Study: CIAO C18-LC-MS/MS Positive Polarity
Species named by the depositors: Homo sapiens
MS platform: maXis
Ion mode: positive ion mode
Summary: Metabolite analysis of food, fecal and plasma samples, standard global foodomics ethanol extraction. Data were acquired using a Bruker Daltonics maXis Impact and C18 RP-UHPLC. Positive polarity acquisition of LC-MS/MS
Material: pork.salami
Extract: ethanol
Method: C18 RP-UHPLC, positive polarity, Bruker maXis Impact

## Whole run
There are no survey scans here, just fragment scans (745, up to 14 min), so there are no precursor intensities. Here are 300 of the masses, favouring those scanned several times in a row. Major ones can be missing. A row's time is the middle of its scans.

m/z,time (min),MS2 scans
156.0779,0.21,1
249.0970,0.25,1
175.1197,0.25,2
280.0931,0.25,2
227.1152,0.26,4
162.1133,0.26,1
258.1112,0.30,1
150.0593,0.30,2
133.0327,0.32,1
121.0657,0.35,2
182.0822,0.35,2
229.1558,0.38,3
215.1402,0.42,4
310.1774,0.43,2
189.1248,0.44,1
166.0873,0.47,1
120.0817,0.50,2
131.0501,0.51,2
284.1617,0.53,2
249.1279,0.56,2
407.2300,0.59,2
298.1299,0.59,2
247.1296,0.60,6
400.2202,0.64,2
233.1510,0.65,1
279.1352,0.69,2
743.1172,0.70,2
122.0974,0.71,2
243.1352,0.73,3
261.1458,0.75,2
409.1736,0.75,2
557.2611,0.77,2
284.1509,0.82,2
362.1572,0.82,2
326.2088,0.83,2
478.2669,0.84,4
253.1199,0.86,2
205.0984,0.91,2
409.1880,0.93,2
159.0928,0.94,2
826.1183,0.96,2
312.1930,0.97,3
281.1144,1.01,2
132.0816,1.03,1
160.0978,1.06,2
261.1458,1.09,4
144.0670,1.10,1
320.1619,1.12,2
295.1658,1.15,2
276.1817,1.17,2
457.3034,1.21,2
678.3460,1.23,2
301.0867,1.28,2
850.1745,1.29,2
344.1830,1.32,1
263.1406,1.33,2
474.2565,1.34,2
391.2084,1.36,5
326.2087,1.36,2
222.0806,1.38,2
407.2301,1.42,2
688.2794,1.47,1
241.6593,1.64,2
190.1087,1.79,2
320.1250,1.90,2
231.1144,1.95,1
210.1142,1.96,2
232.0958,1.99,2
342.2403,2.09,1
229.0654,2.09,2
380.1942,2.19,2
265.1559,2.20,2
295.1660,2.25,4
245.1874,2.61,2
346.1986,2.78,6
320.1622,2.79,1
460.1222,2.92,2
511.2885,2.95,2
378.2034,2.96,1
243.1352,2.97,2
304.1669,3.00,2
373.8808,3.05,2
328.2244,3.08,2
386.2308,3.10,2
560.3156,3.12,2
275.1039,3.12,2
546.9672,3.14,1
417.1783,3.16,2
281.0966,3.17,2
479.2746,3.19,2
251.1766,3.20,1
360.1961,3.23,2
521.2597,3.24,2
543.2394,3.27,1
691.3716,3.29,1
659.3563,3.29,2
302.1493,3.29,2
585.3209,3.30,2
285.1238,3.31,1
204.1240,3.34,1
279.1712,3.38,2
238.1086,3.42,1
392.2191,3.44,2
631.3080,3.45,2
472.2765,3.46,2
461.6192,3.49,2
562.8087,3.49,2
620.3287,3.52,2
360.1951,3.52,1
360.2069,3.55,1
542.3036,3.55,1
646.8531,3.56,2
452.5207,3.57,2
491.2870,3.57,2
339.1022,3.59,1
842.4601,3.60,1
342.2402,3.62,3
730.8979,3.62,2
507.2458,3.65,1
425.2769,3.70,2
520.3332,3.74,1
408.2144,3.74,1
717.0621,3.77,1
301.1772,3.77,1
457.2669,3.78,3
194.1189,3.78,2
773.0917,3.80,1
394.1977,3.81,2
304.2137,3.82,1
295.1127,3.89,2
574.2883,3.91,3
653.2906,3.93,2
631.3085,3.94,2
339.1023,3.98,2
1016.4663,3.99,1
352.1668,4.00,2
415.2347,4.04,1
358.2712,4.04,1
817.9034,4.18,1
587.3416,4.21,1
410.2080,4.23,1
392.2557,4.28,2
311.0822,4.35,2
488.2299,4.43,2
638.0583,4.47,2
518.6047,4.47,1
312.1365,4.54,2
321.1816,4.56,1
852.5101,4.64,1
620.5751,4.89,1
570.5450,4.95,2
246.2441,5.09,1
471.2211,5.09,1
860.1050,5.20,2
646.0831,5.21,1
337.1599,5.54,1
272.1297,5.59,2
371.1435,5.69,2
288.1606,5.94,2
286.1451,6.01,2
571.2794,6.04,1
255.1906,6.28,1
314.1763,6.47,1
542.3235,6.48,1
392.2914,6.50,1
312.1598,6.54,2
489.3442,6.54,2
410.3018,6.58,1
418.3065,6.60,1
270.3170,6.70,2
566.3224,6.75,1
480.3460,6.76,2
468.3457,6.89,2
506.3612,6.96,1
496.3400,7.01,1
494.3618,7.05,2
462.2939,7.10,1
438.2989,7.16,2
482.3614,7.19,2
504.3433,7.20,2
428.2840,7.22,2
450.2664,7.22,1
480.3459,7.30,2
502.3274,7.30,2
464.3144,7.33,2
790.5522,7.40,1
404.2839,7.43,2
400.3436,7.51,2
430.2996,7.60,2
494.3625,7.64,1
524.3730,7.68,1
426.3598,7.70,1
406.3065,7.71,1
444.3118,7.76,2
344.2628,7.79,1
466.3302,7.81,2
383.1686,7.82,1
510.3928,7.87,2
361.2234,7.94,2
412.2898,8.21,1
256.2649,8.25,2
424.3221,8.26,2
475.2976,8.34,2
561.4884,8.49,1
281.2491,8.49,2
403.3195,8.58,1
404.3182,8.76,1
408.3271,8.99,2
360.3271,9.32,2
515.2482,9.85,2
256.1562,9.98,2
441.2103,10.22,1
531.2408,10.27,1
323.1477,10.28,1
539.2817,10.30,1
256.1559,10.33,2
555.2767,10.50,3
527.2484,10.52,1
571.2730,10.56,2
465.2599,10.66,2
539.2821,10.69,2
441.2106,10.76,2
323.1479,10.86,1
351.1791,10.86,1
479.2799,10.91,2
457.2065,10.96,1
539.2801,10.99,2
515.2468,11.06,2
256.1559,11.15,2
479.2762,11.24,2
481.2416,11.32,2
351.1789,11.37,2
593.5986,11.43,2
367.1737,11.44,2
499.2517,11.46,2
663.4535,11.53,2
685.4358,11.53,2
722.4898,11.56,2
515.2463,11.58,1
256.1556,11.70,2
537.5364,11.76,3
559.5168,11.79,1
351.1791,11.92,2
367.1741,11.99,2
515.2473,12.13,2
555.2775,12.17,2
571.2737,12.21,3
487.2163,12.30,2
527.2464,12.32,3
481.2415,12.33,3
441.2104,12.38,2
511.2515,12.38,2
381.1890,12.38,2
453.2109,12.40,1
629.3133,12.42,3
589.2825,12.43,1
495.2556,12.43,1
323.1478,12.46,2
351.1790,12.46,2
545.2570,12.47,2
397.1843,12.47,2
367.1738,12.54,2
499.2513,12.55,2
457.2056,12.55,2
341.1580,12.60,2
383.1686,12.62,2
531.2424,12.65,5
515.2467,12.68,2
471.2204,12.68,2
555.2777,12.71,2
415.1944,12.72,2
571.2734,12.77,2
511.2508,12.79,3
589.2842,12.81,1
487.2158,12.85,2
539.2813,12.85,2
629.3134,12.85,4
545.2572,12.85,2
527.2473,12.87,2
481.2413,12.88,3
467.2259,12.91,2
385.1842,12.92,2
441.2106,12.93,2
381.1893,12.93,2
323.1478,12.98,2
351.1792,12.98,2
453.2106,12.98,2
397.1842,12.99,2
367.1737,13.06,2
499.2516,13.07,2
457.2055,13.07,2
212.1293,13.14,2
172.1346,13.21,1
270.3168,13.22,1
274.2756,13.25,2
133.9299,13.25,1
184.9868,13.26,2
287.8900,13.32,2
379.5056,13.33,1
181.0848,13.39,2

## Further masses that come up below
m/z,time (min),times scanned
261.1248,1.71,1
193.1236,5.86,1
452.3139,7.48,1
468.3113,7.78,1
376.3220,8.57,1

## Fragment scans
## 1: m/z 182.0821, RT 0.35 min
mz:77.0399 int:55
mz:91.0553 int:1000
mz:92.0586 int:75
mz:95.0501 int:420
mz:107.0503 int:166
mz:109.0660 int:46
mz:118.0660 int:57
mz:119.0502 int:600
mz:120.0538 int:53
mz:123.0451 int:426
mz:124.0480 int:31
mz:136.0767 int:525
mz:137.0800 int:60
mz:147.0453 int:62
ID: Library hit: Tyrosine; C9H11NO3; [M+H]+; NC(Cc1ccc(O)cc1)C(=O)O. No standard was run, so an isomer is possible. Class: Organic acids and derivatives > Carboxylic acids and derivatives.
Fragment ions: 77.0399: C6H5+ phenyl | 91.0553: C7H7+ benzyl/tropylium | 95.0501: C6H7O+ (*c1ccc(O)cc1) | 107.0503: C7H7O+ hydroxybenzyl | 109.0660: C7H9O+ (*Cc1ccc(O)cc1) | 118.0660: C8H8N+ loss of CH2O2 + H2O | 119.0502: C8H7O+ loss of CH5NO2 | 123.0451: C7H7O2+ loss of C2H5NO | 136.0767: C8H10NO+ tyrosine immonium | 147.0453: C9H7O2+ loss of H2O + NH3

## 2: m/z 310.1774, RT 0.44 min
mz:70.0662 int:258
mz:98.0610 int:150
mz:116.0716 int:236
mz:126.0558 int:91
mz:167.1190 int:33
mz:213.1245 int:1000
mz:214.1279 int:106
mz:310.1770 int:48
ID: Likely Pro-Pro-Pro, O=C(O)C1CCCN1C(=O)C1CCCN1C(=O)C1CCCN1 or a close isomer (C15H23N3O4, [M+H]+). Confidence 0.77. Likely class: Polypeptides.
Fragment ions: 70.0662: C4H8N+ | 98.0610: C5H8NO+ | 116.0716: C5H10NO2+ | 126.0558: C6H8NO2+ | 213.1245: C10H17N2O3+ loss of C5H7NO | 310.1770: C15H24N3O4+ (precursor)

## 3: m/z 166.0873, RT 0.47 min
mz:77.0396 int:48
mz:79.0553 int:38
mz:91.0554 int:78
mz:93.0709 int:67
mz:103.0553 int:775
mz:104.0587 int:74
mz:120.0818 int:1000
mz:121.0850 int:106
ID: Phenylalanine, C9H11NO2, [M+H]+, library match (level 2). SMILES NC(Cc1ccccc1)C(=O)O. Class: Carboxylic acids and derivatives.
Fragment ions: 79.0553: C6H7+ (*c1ccccc1) | 91.0554: C7H7+ benzyl/tropylium | 93.0709: C7H9+ (*Cc1ccccc1) | 103.0553: C8H7+ loss of CH5NO2 | 120.0818: C8H10N+ phenylalanine immonium

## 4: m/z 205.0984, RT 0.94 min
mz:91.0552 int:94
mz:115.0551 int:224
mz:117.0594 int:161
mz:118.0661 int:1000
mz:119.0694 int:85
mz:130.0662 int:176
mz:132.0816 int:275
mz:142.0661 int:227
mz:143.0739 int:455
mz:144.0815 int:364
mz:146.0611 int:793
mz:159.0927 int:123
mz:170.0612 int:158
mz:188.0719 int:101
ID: Tryptophan, C11H12N2O2, [M+H]+, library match (level 2). SMILES NC(Cc1c[nH]c2ccccc12)C(=O)O. Class: Organoheterocyclic compounds / Indoles and derivatives.
Fragment ions: 91.0552: C7H7+ | 115.0551: C9H7+ loss of C2H6N2O2 | 117.0594: C8H7N+• | 118.0661: C8H8N+ (*c1c[nH]c2ccccc12) | 130.0662: C9H8N+ indolylmethyl (quinolinium) | 132.0816: C9H10N+ (*Cc1c[nH]c2ccccc12) | 142.0661: C10H8N+ loss of CH5NO2 | 143.0739: C10H9N+• | 144.0815: C10H10N+ loss of CH3NO2 | 146.0611: C9H8NO+ loss of C2H5NO | 159.0927: C10H11N2+ tryptophan immonium | 170.0612: C11H8NO+ loss of H2O + NH3 | 188.0719: C11H10NO2+ loss of NH3

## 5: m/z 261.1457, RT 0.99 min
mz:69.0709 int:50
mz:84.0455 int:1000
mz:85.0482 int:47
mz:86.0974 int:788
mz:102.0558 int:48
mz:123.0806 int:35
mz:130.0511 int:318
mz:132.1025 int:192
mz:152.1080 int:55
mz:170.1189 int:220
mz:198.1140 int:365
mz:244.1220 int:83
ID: Tentative: gamma-Glutamylleucine (C11H20N2O5, [M+H]+), CC(C)CC(NC(=O)CCC(N)C(=O)O)C(=O)O, or a close isomer. Class: Organic acids and derivatives > Carboxylic acids and derivatives.
Fragment ions: 84.0455: C4H6NO+ | 86.0974: C5H12N+ | 130.0511: C5H8NO3+ | 132.1025: C6H14NO2+ | 152.1080: C9H14NO+ | 170.1189: C9H16NO2+ loss of C2H5NO3 | 198.1140: C10H16NO3+ loss of CH5NO2

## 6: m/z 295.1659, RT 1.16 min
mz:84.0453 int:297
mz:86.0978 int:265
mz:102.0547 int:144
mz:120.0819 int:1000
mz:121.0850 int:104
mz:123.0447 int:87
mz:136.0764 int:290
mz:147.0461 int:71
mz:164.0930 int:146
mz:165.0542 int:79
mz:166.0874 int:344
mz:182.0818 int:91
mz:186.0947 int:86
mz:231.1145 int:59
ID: Tentatively H-Leu-Tyr-OH, CC(C)CC(N)C(=O)NC(Cc1ccc(O)cc1)C(=O)O or a related isomer (C15H22N2O4, [M+H]+). Confidence 0.50. Likely class: Carboxylic acids and derivatives.
Fragment ions: 84.0453: C4H6NO+ | 86.0978: C5H12N+ | 102.0547: C4H8NO2+ | 120.0819: C8H10N+ | 123.0447: C7H7O2+ | 136.0764: C8H10NO+ | 147.0461: C9H7O2+ | 164.0930: C6H14NO4+ | 166.0874: C9H12NO2+ | 182.0818: C9H12NO3+ | 231.1145: C13H15N2O2+

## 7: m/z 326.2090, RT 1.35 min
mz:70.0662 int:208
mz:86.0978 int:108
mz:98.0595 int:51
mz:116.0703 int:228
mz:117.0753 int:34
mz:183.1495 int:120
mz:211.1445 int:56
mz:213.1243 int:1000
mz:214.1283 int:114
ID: Tentatively Ile-Pro-Pro, CCC(C)C(N)C(=O)N1CCCC1C(=O)N1CCCC1C(=O)O or a related isomer (C16H27N3O4, [M+H]+). Confidence 0.52. Likely class: Polypeptides.
Fragment ions: 70.0662: C4H8N+ | 86.0978: C5H12N+ | 183.1495: C10H19N2O+ | 211.1445: C11H19N2O2+ | 213.1243: C10H17N2O3+
Ranked candidates for C16H27N3O4 [M+H]+: 18% Ile-Pro-Pro, CCC(C)C(N)C(=O)N1CCCC1C(=O)N1CCCC1C(=O)O | 18% Leu-Pro-Pro, CC(C)CC(N)C(=O)N1CCCC1C(=O)N1CCCC1C(=O)O | 64% not listed

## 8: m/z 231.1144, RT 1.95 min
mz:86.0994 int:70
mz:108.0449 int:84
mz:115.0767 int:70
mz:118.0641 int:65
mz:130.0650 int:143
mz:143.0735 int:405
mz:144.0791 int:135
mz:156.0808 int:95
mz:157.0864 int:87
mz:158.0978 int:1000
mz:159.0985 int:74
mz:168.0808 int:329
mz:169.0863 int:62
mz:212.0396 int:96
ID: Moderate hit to Tetrahydroharman-3-carboxylic acid, OC(=O)C1Cc2c([nH]c3ccccc23)C(C)N1; C13H14N2O2 as [M+H]+. The formula is firmer than the structure. (Alkaloids and derivatives > Harmala alkaloids).
Fragment ions: 130.0650: C9H8N+ | 143.0735: C10H9N+• | 156.0808: C11H10N+ loss of C2H5NO2 | 158.0978: C11H12N+ loss of C2H3NO2 | 168.0808: C12H10N+ loss of CH5NO2

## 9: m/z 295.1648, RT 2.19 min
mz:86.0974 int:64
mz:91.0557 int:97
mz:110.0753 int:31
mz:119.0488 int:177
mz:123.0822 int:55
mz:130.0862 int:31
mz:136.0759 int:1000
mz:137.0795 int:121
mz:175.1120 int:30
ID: [M+H]+ of H-Tyr-Leu-OH (C15H22N2O4); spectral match. CC(C)CC(NC(=O)C(N)Cc1ccc(O)cc1)C(=O)O Could also be H-Tyr-Ile-OH (CCC(C)C(NC(=O)C(N)Cc1ccc(O)cc1)C(=O)O). (Organic acids and derivatives > Carboxylic acids and derivatives).
Fragment ions: 86.0974: C5H12N+ | 91.0557: C7H7+ | 130.0862: C6H12NO2+ | 136.0759: C8H10NO+

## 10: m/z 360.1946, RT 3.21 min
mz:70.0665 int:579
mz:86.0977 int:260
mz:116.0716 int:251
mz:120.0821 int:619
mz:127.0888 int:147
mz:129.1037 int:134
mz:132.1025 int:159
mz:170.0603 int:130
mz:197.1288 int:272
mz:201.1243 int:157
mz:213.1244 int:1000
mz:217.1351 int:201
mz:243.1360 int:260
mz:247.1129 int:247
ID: Tentatively Phe-Pro-Pro, NC(Cc1ccccc1)C(=O)N1CCCC1C(=O)N1CCCC1C(=O)O or a related isomer (C19H25N3O4, [M+H]+). Confidence 0.50.
Fragment ions: 70.0665: C4H8N+ | 86.0977: C5H12N+ | 116.0716: C5H10NO2+ | 120.0821: C8H10N+ | 127.0888: C6H11N2O+ | 129.1037: C6H13N2O+ | 132.1025: C6H14NO2+ | 170.0603: C11H8NO+ | 197.1288: C10H17N2O2+ | 201.1243: C9H17N2O3+ | 213.1244: C10H17N2O3+ | 217.1351: C13H17N2O+ | 243.1360: C11H19N2O4+ | 247.1129: C18H15O+
Ranked candidates for C19H25N3O4 [M+H]+: 40% Phe-Pro-Pro, NC(Cc1ccccc1)C(=O)N1CCCC1C(=O)N1CCCC1C(=O)O | 24% Pro-Phe-Pro, O=C(NC(Cc1ccccc1)C(=O)N1CCCC1C(=O)O)C1CCCN1 | 36% not listed

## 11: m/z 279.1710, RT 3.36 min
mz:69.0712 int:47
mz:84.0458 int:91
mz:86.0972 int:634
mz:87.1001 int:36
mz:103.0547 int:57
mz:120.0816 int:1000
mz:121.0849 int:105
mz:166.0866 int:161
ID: Tentatively H-Phe-Leu-OH, CC(C)CC(NC(=O)C(N)Cc1ccccc1)C(=O)O or a related isomer (C15H22N2O3, [M+H]+). Confidence 0.54. Likely class: Carboxylic acids and derivatives.
Fragment ions: 69.0712: C5H9+ | 84.0458: C4H6NO+ | 86.0972: C5H12N+ | 103.0547: C8H7+ | 120.0816: C8H10N+ | 166.0866: C9H12NO2+

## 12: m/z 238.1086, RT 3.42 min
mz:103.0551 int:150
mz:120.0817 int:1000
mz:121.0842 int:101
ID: Level 2: N-lactoyl-phenylalanine | C12H15NO4 | [M+H]+ | CC(O)C(=O)NC(Cc1ccccc1)C(=O)O Stereochemistry is not determined. Belongs to Carboxylic acids and derivatives.
Fragment ions: 103.0551: C8H7+ | 120.0817: C8H10N+ phenylalanine immonium

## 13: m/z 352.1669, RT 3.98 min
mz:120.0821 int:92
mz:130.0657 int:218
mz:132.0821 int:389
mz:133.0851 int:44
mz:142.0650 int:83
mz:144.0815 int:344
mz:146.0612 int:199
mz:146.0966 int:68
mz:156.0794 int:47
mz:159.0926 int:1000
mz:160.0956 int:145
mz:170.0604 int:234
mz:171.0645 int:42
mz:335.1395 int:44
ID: Tentative: Trp-Phe (C20H21N3O3, [M+H]+), c1ccc(CC(NC(=O)C(N)Cc2c[nH]c3ccccc23)C(=O)O)cc1, or a close isomer. Belongs to Carboxylic acids and derivatives.
Fragment ions: 120.0821: C8H10N+ | 130.0657: C9H8N+ | 132.0821: C9H10N+ | 144.0815: C10H10N+ | 146.0612: C9H8NO+ | 159.0926: C10H11N2+ | 170.0604: C11H8NO+ | 335.1395: C20H19N2O3+ loss of NH3

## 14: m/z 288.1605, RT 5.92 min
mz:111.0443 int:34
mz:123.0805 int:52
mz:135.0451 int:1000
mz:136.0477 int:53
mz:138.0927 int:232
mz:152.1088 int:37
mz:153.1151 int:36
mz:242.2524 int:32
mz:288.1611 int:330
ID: C17H21NO3, [M+H]+: Piperanine or an isomer (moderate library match). O=C(C=CCCc1ccc2c(c1)OCO2)N1CCCCC1. (Organoheterocyclic compounds / Benzodioxoles).
Fragment ions: 135.0451: C8H7O2+ | 138.0927: C8H12NO+ | 152.1088: C9H14NO+ | 288.1611: C17H22NO3+ (precursor)

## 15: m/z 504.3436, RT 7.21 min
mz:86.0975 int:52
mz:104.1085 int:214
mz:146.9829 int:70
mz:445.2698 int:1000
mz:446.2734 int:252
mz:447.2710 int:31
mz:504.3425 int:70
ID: A weak lead: LPC O-16:0, C24H52NO6P, [M+Na]+. Confidence 0.62.
Fragment ions: 86.0975: C5H12N+ | 104.1085: C5H14NO+ | 146.9829: C2H5NaO4P+ | 445.2698: C21H43NaO6P+ loss of C3H9N | 504.3425: C24H52NNaO6P+ (precursor)

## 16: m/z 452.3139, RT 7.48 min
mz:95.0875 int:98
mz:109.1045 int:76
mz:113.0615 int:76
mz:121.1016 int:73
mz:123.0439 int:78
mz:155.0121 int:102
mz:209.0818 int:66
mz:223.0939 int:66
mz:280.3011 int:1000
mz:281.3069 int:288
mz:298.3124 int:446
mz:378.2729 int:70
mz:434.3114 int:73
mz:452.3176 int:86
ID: Likely the lipid LPE O-17:1 (C22H46NO6P, [M+H]+). Confidence 0.76.
Fragment ions: 95.0875: C7H11+ | 113.0615: C6H9O2+ | 121.1016: C9H13+ | 123.0439: C7H7O2+ | 155.0121: C3H8O5P+ | 280.3011: C19H38N+ | 298.3124: C19H40NO+ | 452.3176: C22H47NO6P+ (precursor)

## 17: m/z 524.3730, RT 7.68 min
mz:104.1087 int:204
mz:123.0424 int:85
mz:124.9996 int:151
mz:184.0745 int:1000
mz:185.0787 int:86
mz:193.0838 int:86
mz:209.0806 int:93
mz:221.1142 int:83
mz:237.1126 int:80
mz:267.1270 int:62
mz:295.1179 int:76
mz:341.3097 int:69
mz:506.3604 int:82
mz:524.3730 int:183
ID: [M+H]+ of LPC 18:0, C26H54NO7P (rule-based lipid annotation). Branching and the place of the chain on the backbone are not determined.
Fragment ions: 104.1087: C5H14NO+ | 124.9996: C2H6O4P+ | 184.0745: C5H15NO4P+ | 237.1126: C13H17O4+ | 524.3730: C26H55NO7P+ (precursor)

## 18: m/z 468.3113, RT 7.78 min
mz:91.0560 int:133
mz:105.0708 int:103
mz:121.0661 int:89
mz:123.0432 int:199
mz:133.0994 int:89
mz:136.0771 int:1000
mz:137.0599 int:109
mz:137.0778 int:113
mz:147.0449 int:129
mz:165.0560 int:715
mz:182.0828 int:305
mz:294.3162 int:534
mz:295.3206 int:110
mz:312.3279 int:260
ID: A weak lead: FA 20:4 amide of tyrosine, C29H41NO4, [M+H]+. Confidence 0.66.
Fragment ions: 91.0560: C7H7+ | 105.0708: C8H9+ | 121.0661: C8H9O+ | 136.0771: C8H10NO+ | 137.0599: C8H9O2+ | 147.0449: C9H7O2+ | 165.0560: C9H9O3+ | 182.0828: C9H12NO3+

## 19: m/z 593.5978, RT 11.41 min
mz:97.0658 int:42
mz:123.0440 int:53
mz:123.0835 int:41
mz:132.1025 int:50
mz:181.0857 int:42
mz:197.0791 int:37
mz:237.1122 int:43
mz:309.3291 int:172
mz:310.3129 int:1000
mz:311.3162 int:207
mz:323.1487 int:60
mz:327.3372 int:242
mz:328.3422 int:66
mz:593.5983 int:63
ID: Likely CCCCCCCCCCCCCCCCCC(=O)NCCNC(=O)CCCCCCCCCCCCCCCCC or a close isomer (C38H76N2O2, [M+H]+). Confidence 0.72. Likely class: Fatty Acyls.
Fragment ions: 97.0658: C6H9O+ | 123.0440: C7H7O2+ | 132.1025: C6H14NO2+ | 309.3291: C20H41N2+ | 310.3129: C20H40NO+ | 327.3372: C20H43N2O+ | 593.5983: C38H77N2O2+ (precursor)

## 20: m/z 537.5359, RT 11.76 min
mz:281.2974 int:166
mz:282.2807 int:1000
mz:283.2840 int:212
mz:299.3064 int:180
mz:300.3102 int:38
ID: Tentatively N-[2-(hexadecanoylamino)ethyl]hexadecanamide, CCCCCCCCCCCCCCCC(=O)NCCNC(=O)CCCCCCCCCCCCCCC or a related isomer (C34H68N2O2, [M+H]+). Confidence 0.68. Likely class: Fatty Acyls.
Fragment ions: 281.2974: C18H37N2+ | 282.2807: C18H36NO+ | 299.3064: C18H39N2O+

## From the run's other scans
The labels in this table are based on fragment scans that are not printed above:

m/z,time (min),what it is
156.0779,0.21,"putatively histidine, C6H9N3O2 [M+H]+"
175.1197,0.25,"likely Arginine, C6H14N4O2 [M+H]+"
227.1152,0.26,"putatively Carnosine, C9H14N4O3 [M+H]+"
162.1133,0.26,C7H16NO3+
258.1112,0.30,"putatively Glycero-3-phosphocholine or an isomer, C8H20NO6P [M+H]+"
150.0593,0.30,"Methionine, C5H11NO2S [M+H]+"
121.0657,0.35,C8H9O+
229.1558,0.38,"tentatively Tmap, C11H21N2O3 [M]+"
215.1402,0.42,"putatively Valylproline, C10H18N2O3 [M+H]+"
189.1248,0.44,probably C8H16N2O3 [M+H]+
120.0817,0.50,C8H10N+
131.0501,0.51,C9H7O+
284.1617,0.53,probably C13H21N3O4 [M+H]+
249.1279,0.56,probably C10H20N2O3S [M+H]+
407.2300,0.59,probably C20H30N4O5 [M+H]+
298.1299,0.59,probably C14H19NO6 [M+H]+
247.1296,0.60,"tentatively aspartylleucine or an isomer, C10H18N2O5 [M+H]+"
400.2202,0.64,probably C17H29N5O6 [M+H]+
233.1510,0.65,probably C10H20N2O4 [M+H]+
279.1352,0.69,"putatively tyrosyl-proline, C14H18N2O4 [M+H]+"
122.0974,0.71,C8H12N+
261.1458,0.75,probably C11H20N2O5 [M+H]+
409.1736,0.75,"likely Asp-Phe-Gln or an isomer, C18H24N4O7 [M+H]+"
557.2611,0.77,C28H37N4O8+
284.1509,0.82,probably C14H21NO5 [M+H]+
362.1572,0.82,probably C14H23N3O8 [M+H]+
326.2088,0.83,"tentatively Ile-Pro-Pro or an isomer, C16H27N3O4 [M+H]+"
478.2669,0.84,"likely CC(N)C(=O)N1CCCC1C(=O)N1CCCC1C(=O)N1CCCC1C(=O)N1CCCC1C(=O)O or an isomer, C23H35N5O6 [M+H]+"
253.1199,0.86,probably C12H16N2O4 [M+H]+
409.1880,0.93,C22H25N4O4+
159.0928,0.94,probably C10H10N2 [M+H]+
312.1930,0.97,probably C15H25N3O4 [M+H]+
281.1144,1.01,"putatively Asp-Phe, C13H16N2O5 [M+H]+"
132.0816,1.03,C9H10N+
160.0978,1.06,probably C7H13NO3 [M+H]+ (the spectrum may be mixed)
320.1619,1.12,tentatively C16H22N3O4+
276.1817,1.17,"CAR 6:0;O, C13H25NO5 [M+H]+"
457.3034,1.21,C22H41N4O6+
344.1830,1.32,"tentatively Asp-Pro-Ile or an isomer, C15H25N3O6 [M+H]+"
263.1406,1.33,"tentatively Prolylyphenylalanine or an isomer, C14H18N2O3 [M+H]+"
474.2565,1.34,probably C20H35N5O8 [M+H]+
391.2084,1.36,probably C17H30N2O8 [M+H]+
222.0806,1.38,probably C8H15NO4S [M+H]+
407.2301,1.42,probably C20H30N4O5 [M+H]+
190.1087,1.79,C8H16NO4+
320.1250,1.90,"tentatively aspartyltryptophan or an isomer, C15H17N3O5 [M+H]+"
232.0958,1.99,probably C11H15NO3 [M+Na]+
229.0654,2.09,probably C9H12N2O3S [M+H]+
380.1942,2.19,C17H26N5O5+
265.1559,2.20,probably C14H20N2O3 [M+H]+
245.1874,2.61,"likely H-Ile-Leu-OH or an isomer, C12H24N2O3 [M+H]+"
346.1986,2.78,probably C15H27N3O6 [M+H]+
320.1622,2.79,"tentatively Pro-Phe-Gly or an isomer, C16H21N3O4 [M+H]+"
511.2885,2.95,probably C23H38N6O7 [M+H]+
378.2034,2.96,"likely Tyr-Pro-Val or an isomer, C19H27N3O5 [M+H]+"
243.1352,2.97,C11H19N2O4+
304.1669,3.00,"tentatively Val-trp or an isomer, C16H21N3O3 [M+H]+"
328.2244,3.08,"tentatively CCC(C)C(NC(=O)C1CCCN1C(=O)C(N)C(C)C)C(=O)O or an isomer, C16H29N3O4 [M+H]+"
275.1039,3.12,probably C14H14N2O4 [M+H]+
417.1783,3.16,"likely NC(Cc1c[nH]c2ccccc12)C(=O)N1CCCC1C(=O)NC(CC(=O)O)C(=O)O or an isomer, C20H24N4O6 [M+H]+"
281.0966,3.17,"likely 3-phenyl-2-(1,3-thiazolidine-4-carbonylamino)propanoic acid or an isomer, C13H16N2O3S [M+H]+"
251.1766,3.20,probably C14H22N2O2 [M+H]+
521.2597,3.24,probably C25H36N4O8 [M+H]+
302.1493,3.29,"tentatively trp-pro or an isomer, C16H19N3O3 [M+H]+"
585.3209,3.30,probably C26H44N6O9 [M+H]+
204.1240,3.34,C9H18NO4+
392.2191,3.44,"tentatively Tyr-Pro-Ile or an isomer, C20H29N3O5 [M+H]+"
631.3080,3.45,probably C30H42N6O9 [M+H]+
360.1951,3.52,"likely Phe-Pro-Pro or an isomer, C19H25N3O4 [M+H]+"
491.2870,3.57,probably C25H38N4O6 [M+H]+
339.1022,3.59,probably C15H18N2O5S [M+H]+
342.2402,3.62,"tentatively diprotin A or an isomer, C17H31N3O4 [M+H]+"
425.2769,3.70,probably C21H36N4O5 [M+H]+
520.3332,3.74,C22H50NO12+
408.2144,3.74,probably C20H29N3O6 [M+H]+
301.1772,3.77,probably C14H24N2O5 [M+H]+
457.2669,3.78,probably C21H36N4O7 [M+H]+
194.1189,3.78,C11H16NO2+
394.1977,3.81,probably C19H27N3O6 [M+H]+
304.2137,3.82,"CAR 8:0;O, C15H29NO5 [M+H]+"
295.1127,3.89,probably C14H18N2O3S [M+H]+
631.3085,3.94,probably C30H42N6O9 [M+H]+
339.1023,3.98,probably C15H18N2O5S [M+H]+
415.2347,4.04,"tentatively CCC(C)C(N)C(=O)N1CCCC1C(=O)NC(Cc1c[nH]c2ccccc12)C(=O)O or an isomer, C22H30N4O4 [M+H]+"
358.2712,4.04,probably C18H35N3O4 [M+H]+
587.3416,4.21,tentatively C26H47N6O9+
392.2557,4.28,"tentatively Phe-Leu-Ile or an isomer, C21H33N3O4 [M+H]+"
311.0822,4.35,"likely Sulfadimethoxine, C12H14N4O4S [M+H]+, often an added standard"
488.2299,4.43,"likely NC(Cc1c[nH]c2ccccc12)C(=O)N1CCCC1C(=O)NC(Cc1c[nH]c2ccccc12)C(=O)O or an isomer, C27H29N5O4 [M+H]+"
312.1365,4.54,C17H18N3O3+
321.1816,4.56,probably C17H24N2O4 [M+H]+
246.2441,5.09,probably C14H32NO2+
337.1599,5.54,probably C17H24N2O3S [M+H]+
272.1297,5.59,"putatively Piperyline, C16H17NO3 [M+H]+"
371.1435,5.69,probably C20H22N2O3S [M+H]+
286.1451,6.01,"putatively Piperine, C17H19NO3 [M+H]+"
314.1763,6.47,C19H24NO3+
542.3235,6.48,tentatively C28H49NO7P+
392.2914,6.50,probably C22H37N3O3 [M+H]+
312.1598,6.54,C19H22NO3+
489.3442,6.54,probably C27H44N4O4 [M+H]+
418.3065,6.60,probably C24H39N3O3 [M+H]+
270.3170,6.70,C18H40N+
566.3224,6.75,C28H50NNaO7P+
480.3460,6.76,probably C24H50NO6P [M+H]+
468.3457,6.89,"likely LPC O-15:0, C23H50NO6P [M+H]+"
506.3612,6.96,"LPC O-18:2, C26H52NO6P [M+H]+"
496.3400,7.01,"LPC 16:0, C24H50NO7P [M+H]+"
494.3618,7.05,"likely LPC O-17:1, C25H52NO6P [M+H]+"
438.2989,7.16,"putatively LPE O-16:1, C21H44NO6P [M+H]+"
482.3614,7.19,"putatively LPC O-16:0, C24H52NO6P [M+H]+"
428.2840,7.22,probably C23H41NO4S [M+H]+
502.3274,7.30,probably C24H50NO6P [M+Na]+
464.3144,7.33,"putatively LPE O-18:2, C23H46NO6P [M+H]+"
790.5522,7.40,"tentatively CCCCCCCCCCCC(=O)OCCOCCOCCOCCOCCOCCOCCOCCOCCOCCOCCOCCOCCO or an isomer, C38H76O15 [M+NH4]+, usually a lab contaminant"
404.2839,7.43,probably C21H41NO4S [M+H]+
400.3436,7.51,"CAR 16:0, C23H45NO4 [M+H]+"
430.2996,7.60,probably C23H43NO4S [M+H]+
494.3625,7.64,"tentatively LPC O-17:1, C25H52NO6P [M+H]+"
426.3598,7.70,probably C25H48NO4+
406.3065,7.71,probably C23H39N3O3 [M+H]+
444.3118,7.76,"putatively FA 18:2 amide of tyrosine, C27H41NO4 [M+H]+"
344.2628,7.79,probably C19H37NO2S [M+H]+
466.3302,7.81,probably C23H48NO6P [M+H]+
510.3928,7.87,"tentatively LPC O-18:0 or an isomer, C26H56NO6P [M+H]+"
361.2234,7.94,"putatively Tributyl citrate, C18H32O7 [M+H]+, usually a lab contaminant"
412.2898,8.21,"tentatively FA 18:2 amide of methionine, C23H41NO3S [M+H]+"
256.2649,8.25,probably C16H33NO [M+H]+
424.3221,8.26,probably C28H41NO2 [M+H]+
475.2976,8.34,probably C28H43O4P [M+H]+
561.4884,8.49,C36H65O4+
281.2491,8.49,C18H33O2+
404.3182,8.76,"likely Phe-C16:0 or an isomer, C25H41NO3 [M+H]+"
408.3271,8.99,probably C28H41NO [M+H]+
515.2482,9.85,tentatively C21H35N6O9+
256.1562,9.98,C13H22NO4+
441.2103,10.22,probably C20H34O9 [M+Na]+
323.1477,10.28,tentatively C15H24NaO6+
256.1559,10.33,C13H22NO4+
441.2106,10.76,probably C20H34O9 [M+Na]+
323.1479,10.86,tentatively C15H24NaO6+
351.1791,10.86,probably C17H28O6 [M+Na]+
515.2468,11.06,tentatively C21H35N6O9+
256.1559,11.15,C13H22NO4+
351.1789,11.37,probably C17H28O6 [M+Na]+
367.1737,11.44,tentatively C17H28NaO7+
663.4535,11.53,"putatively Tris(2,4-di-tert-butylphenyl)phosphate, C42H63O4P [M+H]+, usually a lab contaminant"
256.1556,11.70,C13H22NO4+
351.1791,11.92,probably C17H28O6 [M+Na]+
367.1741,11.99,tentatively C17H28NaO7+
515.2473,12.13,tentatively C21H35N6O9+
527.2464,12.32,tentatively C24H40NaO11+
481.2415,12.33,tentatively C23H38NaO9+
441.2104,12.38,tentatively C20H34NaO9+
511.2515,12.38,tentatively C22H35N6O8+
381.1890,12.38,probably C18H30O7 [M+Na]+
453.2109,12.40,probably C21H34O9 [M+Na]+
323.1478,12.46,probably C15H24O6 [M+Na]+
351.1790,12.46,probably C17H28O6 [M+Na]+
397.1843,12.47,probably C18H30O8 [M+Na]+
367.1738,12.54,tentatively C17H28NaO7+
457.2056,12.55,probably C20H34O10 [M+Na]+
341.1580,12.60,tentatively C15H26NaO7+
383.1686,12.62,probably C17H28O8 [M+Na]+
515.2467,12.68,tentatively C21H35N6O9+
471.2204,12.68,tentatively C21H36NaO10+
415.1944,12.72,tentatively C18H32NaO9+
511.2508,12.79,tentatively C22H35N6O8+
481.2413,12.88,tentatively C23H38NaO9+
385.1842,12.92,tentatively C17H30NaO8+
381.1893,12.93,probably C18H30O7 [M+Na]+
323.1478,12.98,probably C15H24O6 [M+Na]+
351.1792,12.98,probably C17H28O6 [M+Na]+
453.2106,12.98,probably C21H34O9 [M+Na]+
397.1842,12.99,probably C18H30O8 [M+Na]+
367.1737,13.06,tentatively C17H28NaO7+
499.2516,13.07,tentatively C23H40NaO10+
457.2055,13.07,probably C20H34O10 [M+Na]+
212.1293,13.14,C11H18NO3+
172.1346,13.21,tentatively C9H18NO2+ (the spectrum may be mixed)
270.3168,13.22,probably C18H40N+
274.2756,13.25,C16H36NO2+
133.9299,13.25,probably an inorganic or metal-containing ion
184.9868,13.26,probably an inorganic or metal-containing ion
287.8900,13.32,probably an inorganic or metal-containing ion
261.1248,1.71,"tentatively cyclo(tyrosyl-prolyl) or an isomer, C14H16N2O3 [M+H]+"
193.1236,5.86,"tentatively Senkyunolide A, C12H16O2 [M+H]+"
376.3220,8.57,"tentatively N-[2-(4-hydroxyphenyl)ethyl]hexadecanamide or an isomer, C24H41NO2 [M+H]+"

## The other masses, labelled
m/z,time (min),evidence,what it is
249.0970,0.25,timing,probably [M+Na]+ of the molecule that gives 227.1152 (putatively Carnosine)
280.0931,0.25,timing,probably [M+Na]+ of the molecule that gives 258.1112 (putatively Glycero-3-phosphocholine or an isomer)
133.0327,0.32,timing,probably [M+H-NH3]+ of the molecule that gives 150.0593 (Methionine)
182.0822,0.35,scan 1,"putatively Tyrosine, C9H11NO3 [M+H]+"
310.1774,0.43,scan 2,"likely Pro-Pro-Pro or an isomer, C15H23N3O4 [M+H]+"
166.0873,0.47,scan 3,"putatively Phenylalanine, C9H11NO2 [M+H]+"
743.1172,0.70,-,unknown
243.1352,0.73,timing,probably [M+H-H2O]+ of the molecule that gives 261.1458 (C11H20N2O5)
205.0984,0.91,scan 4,"putatively Tryptophan, C11H12N2O2 [M+H]+"
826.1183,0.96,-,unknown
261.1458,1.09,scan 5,"tentatively gamma-Glutamylleucine or an isomer, C11H20N2O5 [M+H]+"
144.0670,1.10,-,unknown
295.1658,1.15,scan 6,"tentatively H-Leu-Tyr-OH or an isomer, C15H22N2O4 [M+H]+"
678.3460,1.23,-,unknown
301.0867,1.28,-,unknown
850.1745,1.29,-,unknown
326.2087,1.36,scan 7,"tentatively Ile-Pro-Pro or an isomer, C16H27N3O4 [M+H]+"
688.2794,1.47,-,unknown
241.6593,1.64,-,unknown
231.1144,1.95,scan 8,"tentatively Tetrahydroharman-3-carboxylic acid or an isomer, C13H14N2O2 [M+H]+"
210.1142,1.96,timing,probably [M+H]+ of the molecule that gives 232.0958 (C11H15NO3)
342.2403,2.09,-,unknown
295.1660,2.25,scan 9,"putatively H-Tyr-Leu-OH or an isomer, C15H22N2O4 [M+H]+"
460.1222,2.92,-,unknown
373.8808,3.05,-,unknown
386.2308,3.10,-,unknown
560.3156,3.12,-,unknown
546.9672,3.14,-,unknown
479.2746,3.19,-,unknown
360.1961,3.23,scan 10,"tentatively Phe-Pro-Pro or an isomer, C19H25N3O4 [M+H]+"
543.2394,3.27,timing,probably [M+Na]+ of the molecule that gives 521.2597 (C25H36N4O8)
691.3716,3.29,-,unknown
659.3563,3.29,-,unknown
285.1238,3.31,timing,probably [M+H-NH3]+ of the molecule that gives 302.1493 (tentatively trp-pro or an isomer)
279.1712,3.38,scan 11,"tentatively H-Phe-Leu-OH or an isomer, C15H22N2O3 [M+H]+"
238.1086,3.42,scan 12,"putatively N-lactoyl-phenylalanine, C12H15NO4 [M+H]+"
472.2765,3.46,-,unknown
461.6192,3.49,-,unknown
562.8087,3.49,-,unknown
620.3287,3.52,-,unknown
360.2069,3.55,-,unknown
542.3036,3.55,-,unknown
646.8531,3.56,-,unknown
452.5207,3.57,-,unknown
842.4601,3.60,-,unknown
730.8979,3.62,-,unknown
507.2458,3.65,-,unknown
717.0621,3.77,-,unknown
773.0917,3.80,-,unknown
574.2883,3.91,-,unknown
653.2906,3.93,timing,probably [M+Na]+ of the molecule that gives 631.3085 (C30H42N6O9)
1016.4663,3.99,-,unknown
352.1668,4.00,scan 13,"tentatively Trp-Phe or an isomer, C20H21N3O3 [M+H]+"
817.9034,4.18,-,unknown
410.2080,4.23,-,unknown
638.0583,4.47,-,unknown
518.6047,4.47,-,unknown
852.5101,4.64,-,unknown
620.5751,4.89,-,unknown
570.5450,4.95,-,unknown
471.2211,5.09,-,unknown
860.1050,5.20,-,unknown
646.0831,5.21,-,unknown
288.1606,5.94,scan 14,"tentatively Piperanine or an isomer, C17H21NO3 [M+H]+"
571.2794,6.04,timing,probably [2M+H]+ of the molecule that gives 286.1451 (putatively Piperine)
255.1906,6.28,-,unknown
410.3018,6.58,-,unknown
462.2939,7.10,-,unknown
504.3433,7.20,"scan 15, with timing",probably [M+Na]+ of the molecule that gives 482.3614 (putatively LPC O-16:0)
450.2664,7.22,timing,probably [M+Na]+ of the molecule that gives 428.2840 (C23H41NO4S)
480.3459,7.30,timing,probably [M+H]+ of the molecule that gives 502.3274 (C24H50NO6P)
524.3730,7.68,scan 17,"LPC 18:0, C26H54NO7P [M+H]+"
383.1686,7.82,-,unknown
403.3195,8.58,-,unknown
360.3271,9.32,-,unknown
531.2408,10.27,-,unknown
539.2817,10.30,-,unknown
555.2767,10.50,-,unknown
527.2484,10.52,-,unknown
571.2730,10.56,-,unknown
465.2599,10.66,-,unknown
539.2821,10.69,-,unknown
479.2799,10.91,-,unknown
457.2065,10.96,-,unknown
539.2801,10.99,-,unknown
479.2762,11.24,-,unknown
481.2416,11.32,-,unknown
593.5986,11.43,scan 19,"likely CCCCCCCCCCCCCCCCCC(=O)NCCNC(=O)CCCCCCCCCCCCCCCCC or an isomer, C38H76N2O2 [M+H]+, usually a lab contaminant"
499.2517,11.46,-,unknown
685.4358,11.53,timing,"probably [M+Na]+ of the molecule that gives 663.4535 (putatively Tris(2,4-di-tert-butylphenyl)phosphate), usually a lab contaminant"
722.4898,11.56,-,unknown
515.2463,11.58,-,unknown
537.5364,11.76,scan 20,"tentatively N-[2-(hexadecanoylamino)ethyl]hexadecanamide or an isomer, C34H68N2O2 [M+H]+, usually a lab contaminant"
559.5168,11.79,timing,"probably [M+Na]+ of the molecule that gives 537.5364 (tentatively N-[2-(hexadecanoylamino)ethyl]hexadecanamide or an isomer), usually a lab contaminant"
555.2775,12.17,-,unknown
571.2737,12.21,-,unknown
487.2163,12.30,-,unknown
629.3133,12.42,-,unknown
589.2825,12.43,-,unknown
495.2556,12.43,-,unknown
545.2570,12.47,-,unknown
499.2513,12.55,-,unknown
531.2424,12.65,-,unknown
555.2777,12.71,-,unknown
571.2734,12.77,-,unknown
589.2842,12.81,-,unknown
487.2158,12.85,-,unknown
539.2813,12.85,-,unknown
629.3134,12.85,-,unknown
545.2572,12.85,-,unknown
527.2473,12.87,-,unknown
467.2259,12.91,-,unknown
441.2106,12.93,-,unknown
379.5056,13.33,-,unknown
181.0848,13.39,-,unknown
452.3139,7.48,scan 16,"likely LPE O-17:1, C22H46NO6P [M+H]+"
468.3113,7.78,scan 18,"tentatively FA 20:4 amide of tyrosine, C29H41NO4 [M+H]+"

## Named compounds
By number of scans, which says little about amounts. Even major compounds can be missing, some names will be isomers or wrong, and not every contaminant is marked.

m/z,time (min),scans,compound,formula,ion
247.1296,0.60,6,tentatively aspartylleucine or an isomer,C10H18N2O5,[M+H]+
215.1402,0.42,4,putatively Valylproline,C10H18N2O3,[M+H]+
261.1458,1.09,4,tentatively gamma-Glutamylleucine or an isomer,C11H20N2O5,[M+H]+
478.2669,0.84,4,likely CC(N)C(=O)N1CCCC1C(=O)N1CCCC1C(=O)N1CCCC1C(=O)N1CCCC1C(=O)O or an isomer,C23H35N5O6,[M+H]+
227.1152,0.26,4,putatively Carnosine,C9H14N4O3,[M+H]+
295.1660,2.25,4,putatively H-Tyr-Leu-OH or an isomer,C15H22N2O4,[M+H]+
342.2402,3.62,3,tentatively diprotin A or an isomer,C17H31N3O4,[M+H]+
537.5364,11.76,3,"tentatively N-[2-(hexadecanoylamino)ethyl]hexadecanamide or an isomer, usually a lab contaminant",C34H68N2O2,[M+H]+
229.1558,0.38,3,tentatively Tmap,C11H21N2O3,[M]+
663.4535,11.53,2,"putatively Tris(2,4-di-tert-butylphenyl)phosphate, usually a lab contaminant",C42H63O4P,[M+H]+
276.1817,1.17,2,CAR 6:0;O,C13H25NO5,[M+H]+
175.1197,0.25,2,likely Arginine,C6H14N4O2,[M+H]+
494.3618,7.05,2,likely LPC O-17:1,C25H52NO6P,[M+H]+
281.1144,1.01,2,putatively Asp-Phe,C13H16N2O5,[M+H]+
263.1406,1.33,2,tentatively Prolylyphenylalanine or an isomer,C14H18N2O3,[M+H]+
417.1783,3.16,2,likely NC(Cc1c[nH]c2ccccc12)C(=O)N1CCCC1C(=O)NC(CC(=O)O)C(=O)O or an isomer,C20H24N4O6,[M+H]+
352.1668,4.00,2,tentatively Trp-Phe or an isomer,C20H21N3O3,[M+H]+
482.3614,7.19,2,putatively LPC O-16:0,C24H52NO6P,[M+H]+
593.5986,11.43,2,"likely CCCCCCCCCCCCCCCCCC(=O)NCCNC(=O)CCCCCCCCCCCCCCCCC or an isomer, usually a lab contaminant",C38H76N2O2,[M+H]+
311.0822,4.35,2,"likely Sulfadimethoxine, often an added standard",C12H14N4O4S,[M+H]+
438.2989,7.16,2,putatively LPE O-16:1,C21H44NO6P,[M+H]+
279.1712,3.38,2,tentatively H-Phe-Leu-OH or an isomer,C15H22N2O3,[M+H]+
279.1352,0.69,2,putatively tyrosyl-proline,C14H18N2O4,[M+H]+
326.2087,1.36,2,tentatively Ile-Pro-Pro or an isomer,C16H27N3O4,[M+H]+
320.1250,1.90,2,tentatively aspartyltryptophan or an isomer,C15H17N3O5,[M+H]+
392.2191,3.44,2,tentatively Tyr-Pro-Ile or an isomer,C20H29N3O5,[M+H]+
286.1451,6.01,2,putatively Piperine,C17H19NO3,[M+H]+
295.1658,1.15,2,tentatively H-Leu-Tyr-OH or an isomer,C15H22N2O4,[M+H]+
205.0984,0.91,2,putatively Tryptophan,C11H12N2O2,[M+H]+
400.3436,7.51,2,CAR 16:0,C23H45NO4,[M+H]+
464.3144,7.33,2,putatively LPE O-18:2,C23H46NO6P,[M+H]+
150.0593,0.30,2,Methionine,C5H11NO2S,[M+H]+
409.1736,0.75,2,likely Asp-Phe-Gln or an isomer,C18H24N4O7,[M+H]+
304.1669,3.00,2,tentatively Val-trp or an isomer,C16H21N3O3,[M+H]+
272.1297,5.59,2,putatively Piperyline,C16H17NO3,[M+H]+
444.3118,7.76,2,putatively FA 18:2 amide of tyrosine,C27H41NO4,[M+H]+
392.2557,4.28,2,tentatively Phe-Leu-Ile or an isomer,C21H33N3O4,[M+H]+
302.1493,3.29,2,tentatively trp-pro or an isomer,C16H19N3O3,[M+H]+
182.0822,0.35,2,putatively Tyrosine,C9H11NO3,[M+H]+
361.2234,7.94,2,"putatively Tributyl citrate, usually a lab contaminant",C18H32O7,[M+H]+
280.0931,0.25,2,putatively Glycero-3-phosphocholine or an isomer,C8H20NO6P,probably [M+Na]+
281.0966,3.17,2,"likely 3-phenyl-2-(1,3-thiazolidine-4-carbonylamino)propanoic acid or an isomer",C13H16N2O3S,[M+H]+
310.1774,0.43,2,likely Pro-Pro-Pro or an isomer,C15H23N3O4,[M+H]+
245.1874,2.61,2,likely H-Ile-Leu-OH or an isomer,C12H24N2O3,[M+H]+
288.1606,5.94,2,tentatively Piperanine or an isomer,C17H21NO3,[M+H]+
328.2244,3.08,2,tentatively CCC(C)C(NC(=O)C1CCCN1C(=O)C(N)C(C)C)C(=O)O or an isomer,C16H29N3O4,[M+H]+
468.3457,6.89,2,likely LPC O-15:0,C23H50NO6P,[M+H]+
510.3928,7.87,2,tentatively LPC O-18:0 or an isomer,C26H56NO6P,[M+H]+
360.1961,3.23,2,tentatively Phe-Pro-Pro or an isomer,C19H25N3O4,[M+H]+
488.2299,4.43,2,likely NC(Cc1c[nH]c2ccccc12)C(=O)N1CCCC1C(=O)NC(Cc1c[nH]c2ccccc12)C(=O)O or an isomer,C27H29N5O4,[M+H]+
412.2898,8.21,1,tentatively FA 18:2 amide of methionine,C23H41NO3S,[M+H]+
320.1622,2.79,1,tentatively Pro-Phe-Gly or an isomer,C16H21N3O4,[M+H]+
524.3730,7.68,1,LPC 18:0,C26H54NO7P,[M+H]+
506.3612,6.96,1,LPC O-18:2,C26H52NO6P,[M+H]+
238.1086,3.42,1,putatively N-lactoyl-phenylalanine,C12H15NO4,[M+H]+
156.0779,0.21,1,putatively histidine,C6H9N3O2,[M+H]+
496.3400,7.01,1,LPC 16:0,C24H50NO7P,[M+H]+
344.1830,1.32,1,tentatively Asp-Pro-Ile or an isomer,C15H25N3O6,[M+H]+
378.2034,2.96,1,likely Tyr-Pro-Val or an isomer,C19H27N3O5,[M+H]+
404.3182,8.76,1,likely Phe-C16:0 or an isomer,C25H41NO3,[M+H]+
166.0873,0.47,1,putatively Phenylalanine,C9H11NO2,[M+H]+
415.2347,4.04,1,tentatively CCC(C)C(N)C(=O)N1CCCC1C(=O)NC(Cc1c[nH]c2ccccc12)C(=O)O or an isomer,C22H30N4O4,[M+H]+
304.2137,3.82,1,CAR 8:0;O,C15H29NO5,[M+H]+
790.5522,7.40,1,"tentatively CCCCCCCCCCCC(=O)OCCOCCOCCOCCOCCOCCOCCOCCOCCOCCOCCOCCOCCO or an isomer, usually a lab contaminant",C38H76O15,[M+NH4]+
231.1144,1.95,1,tentatively Tetrahydroharman-3-carboxylic acid or an isomer,C13H14N2O2,[M+H]+
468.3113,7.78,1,tentatively FA 20:4 amide of tyrosine,C29H41NO4,[M+H]+
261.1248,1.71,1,tentatively cyclo(tyrosyl-prolyl) or an isomer,C14H16N2O3,[M+H]+
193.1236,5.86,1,tentatively Senkyunolide A,C12H16O2,[M+H]+
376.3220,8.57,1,tentatively N-[2-(4-hydroxyphenyl)ethyl]hexadecanamide or an isomer,C24H41NO2,[M+H]+
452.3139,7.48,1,likely LPE O-17:1,C22H46NO6P,[M+H]+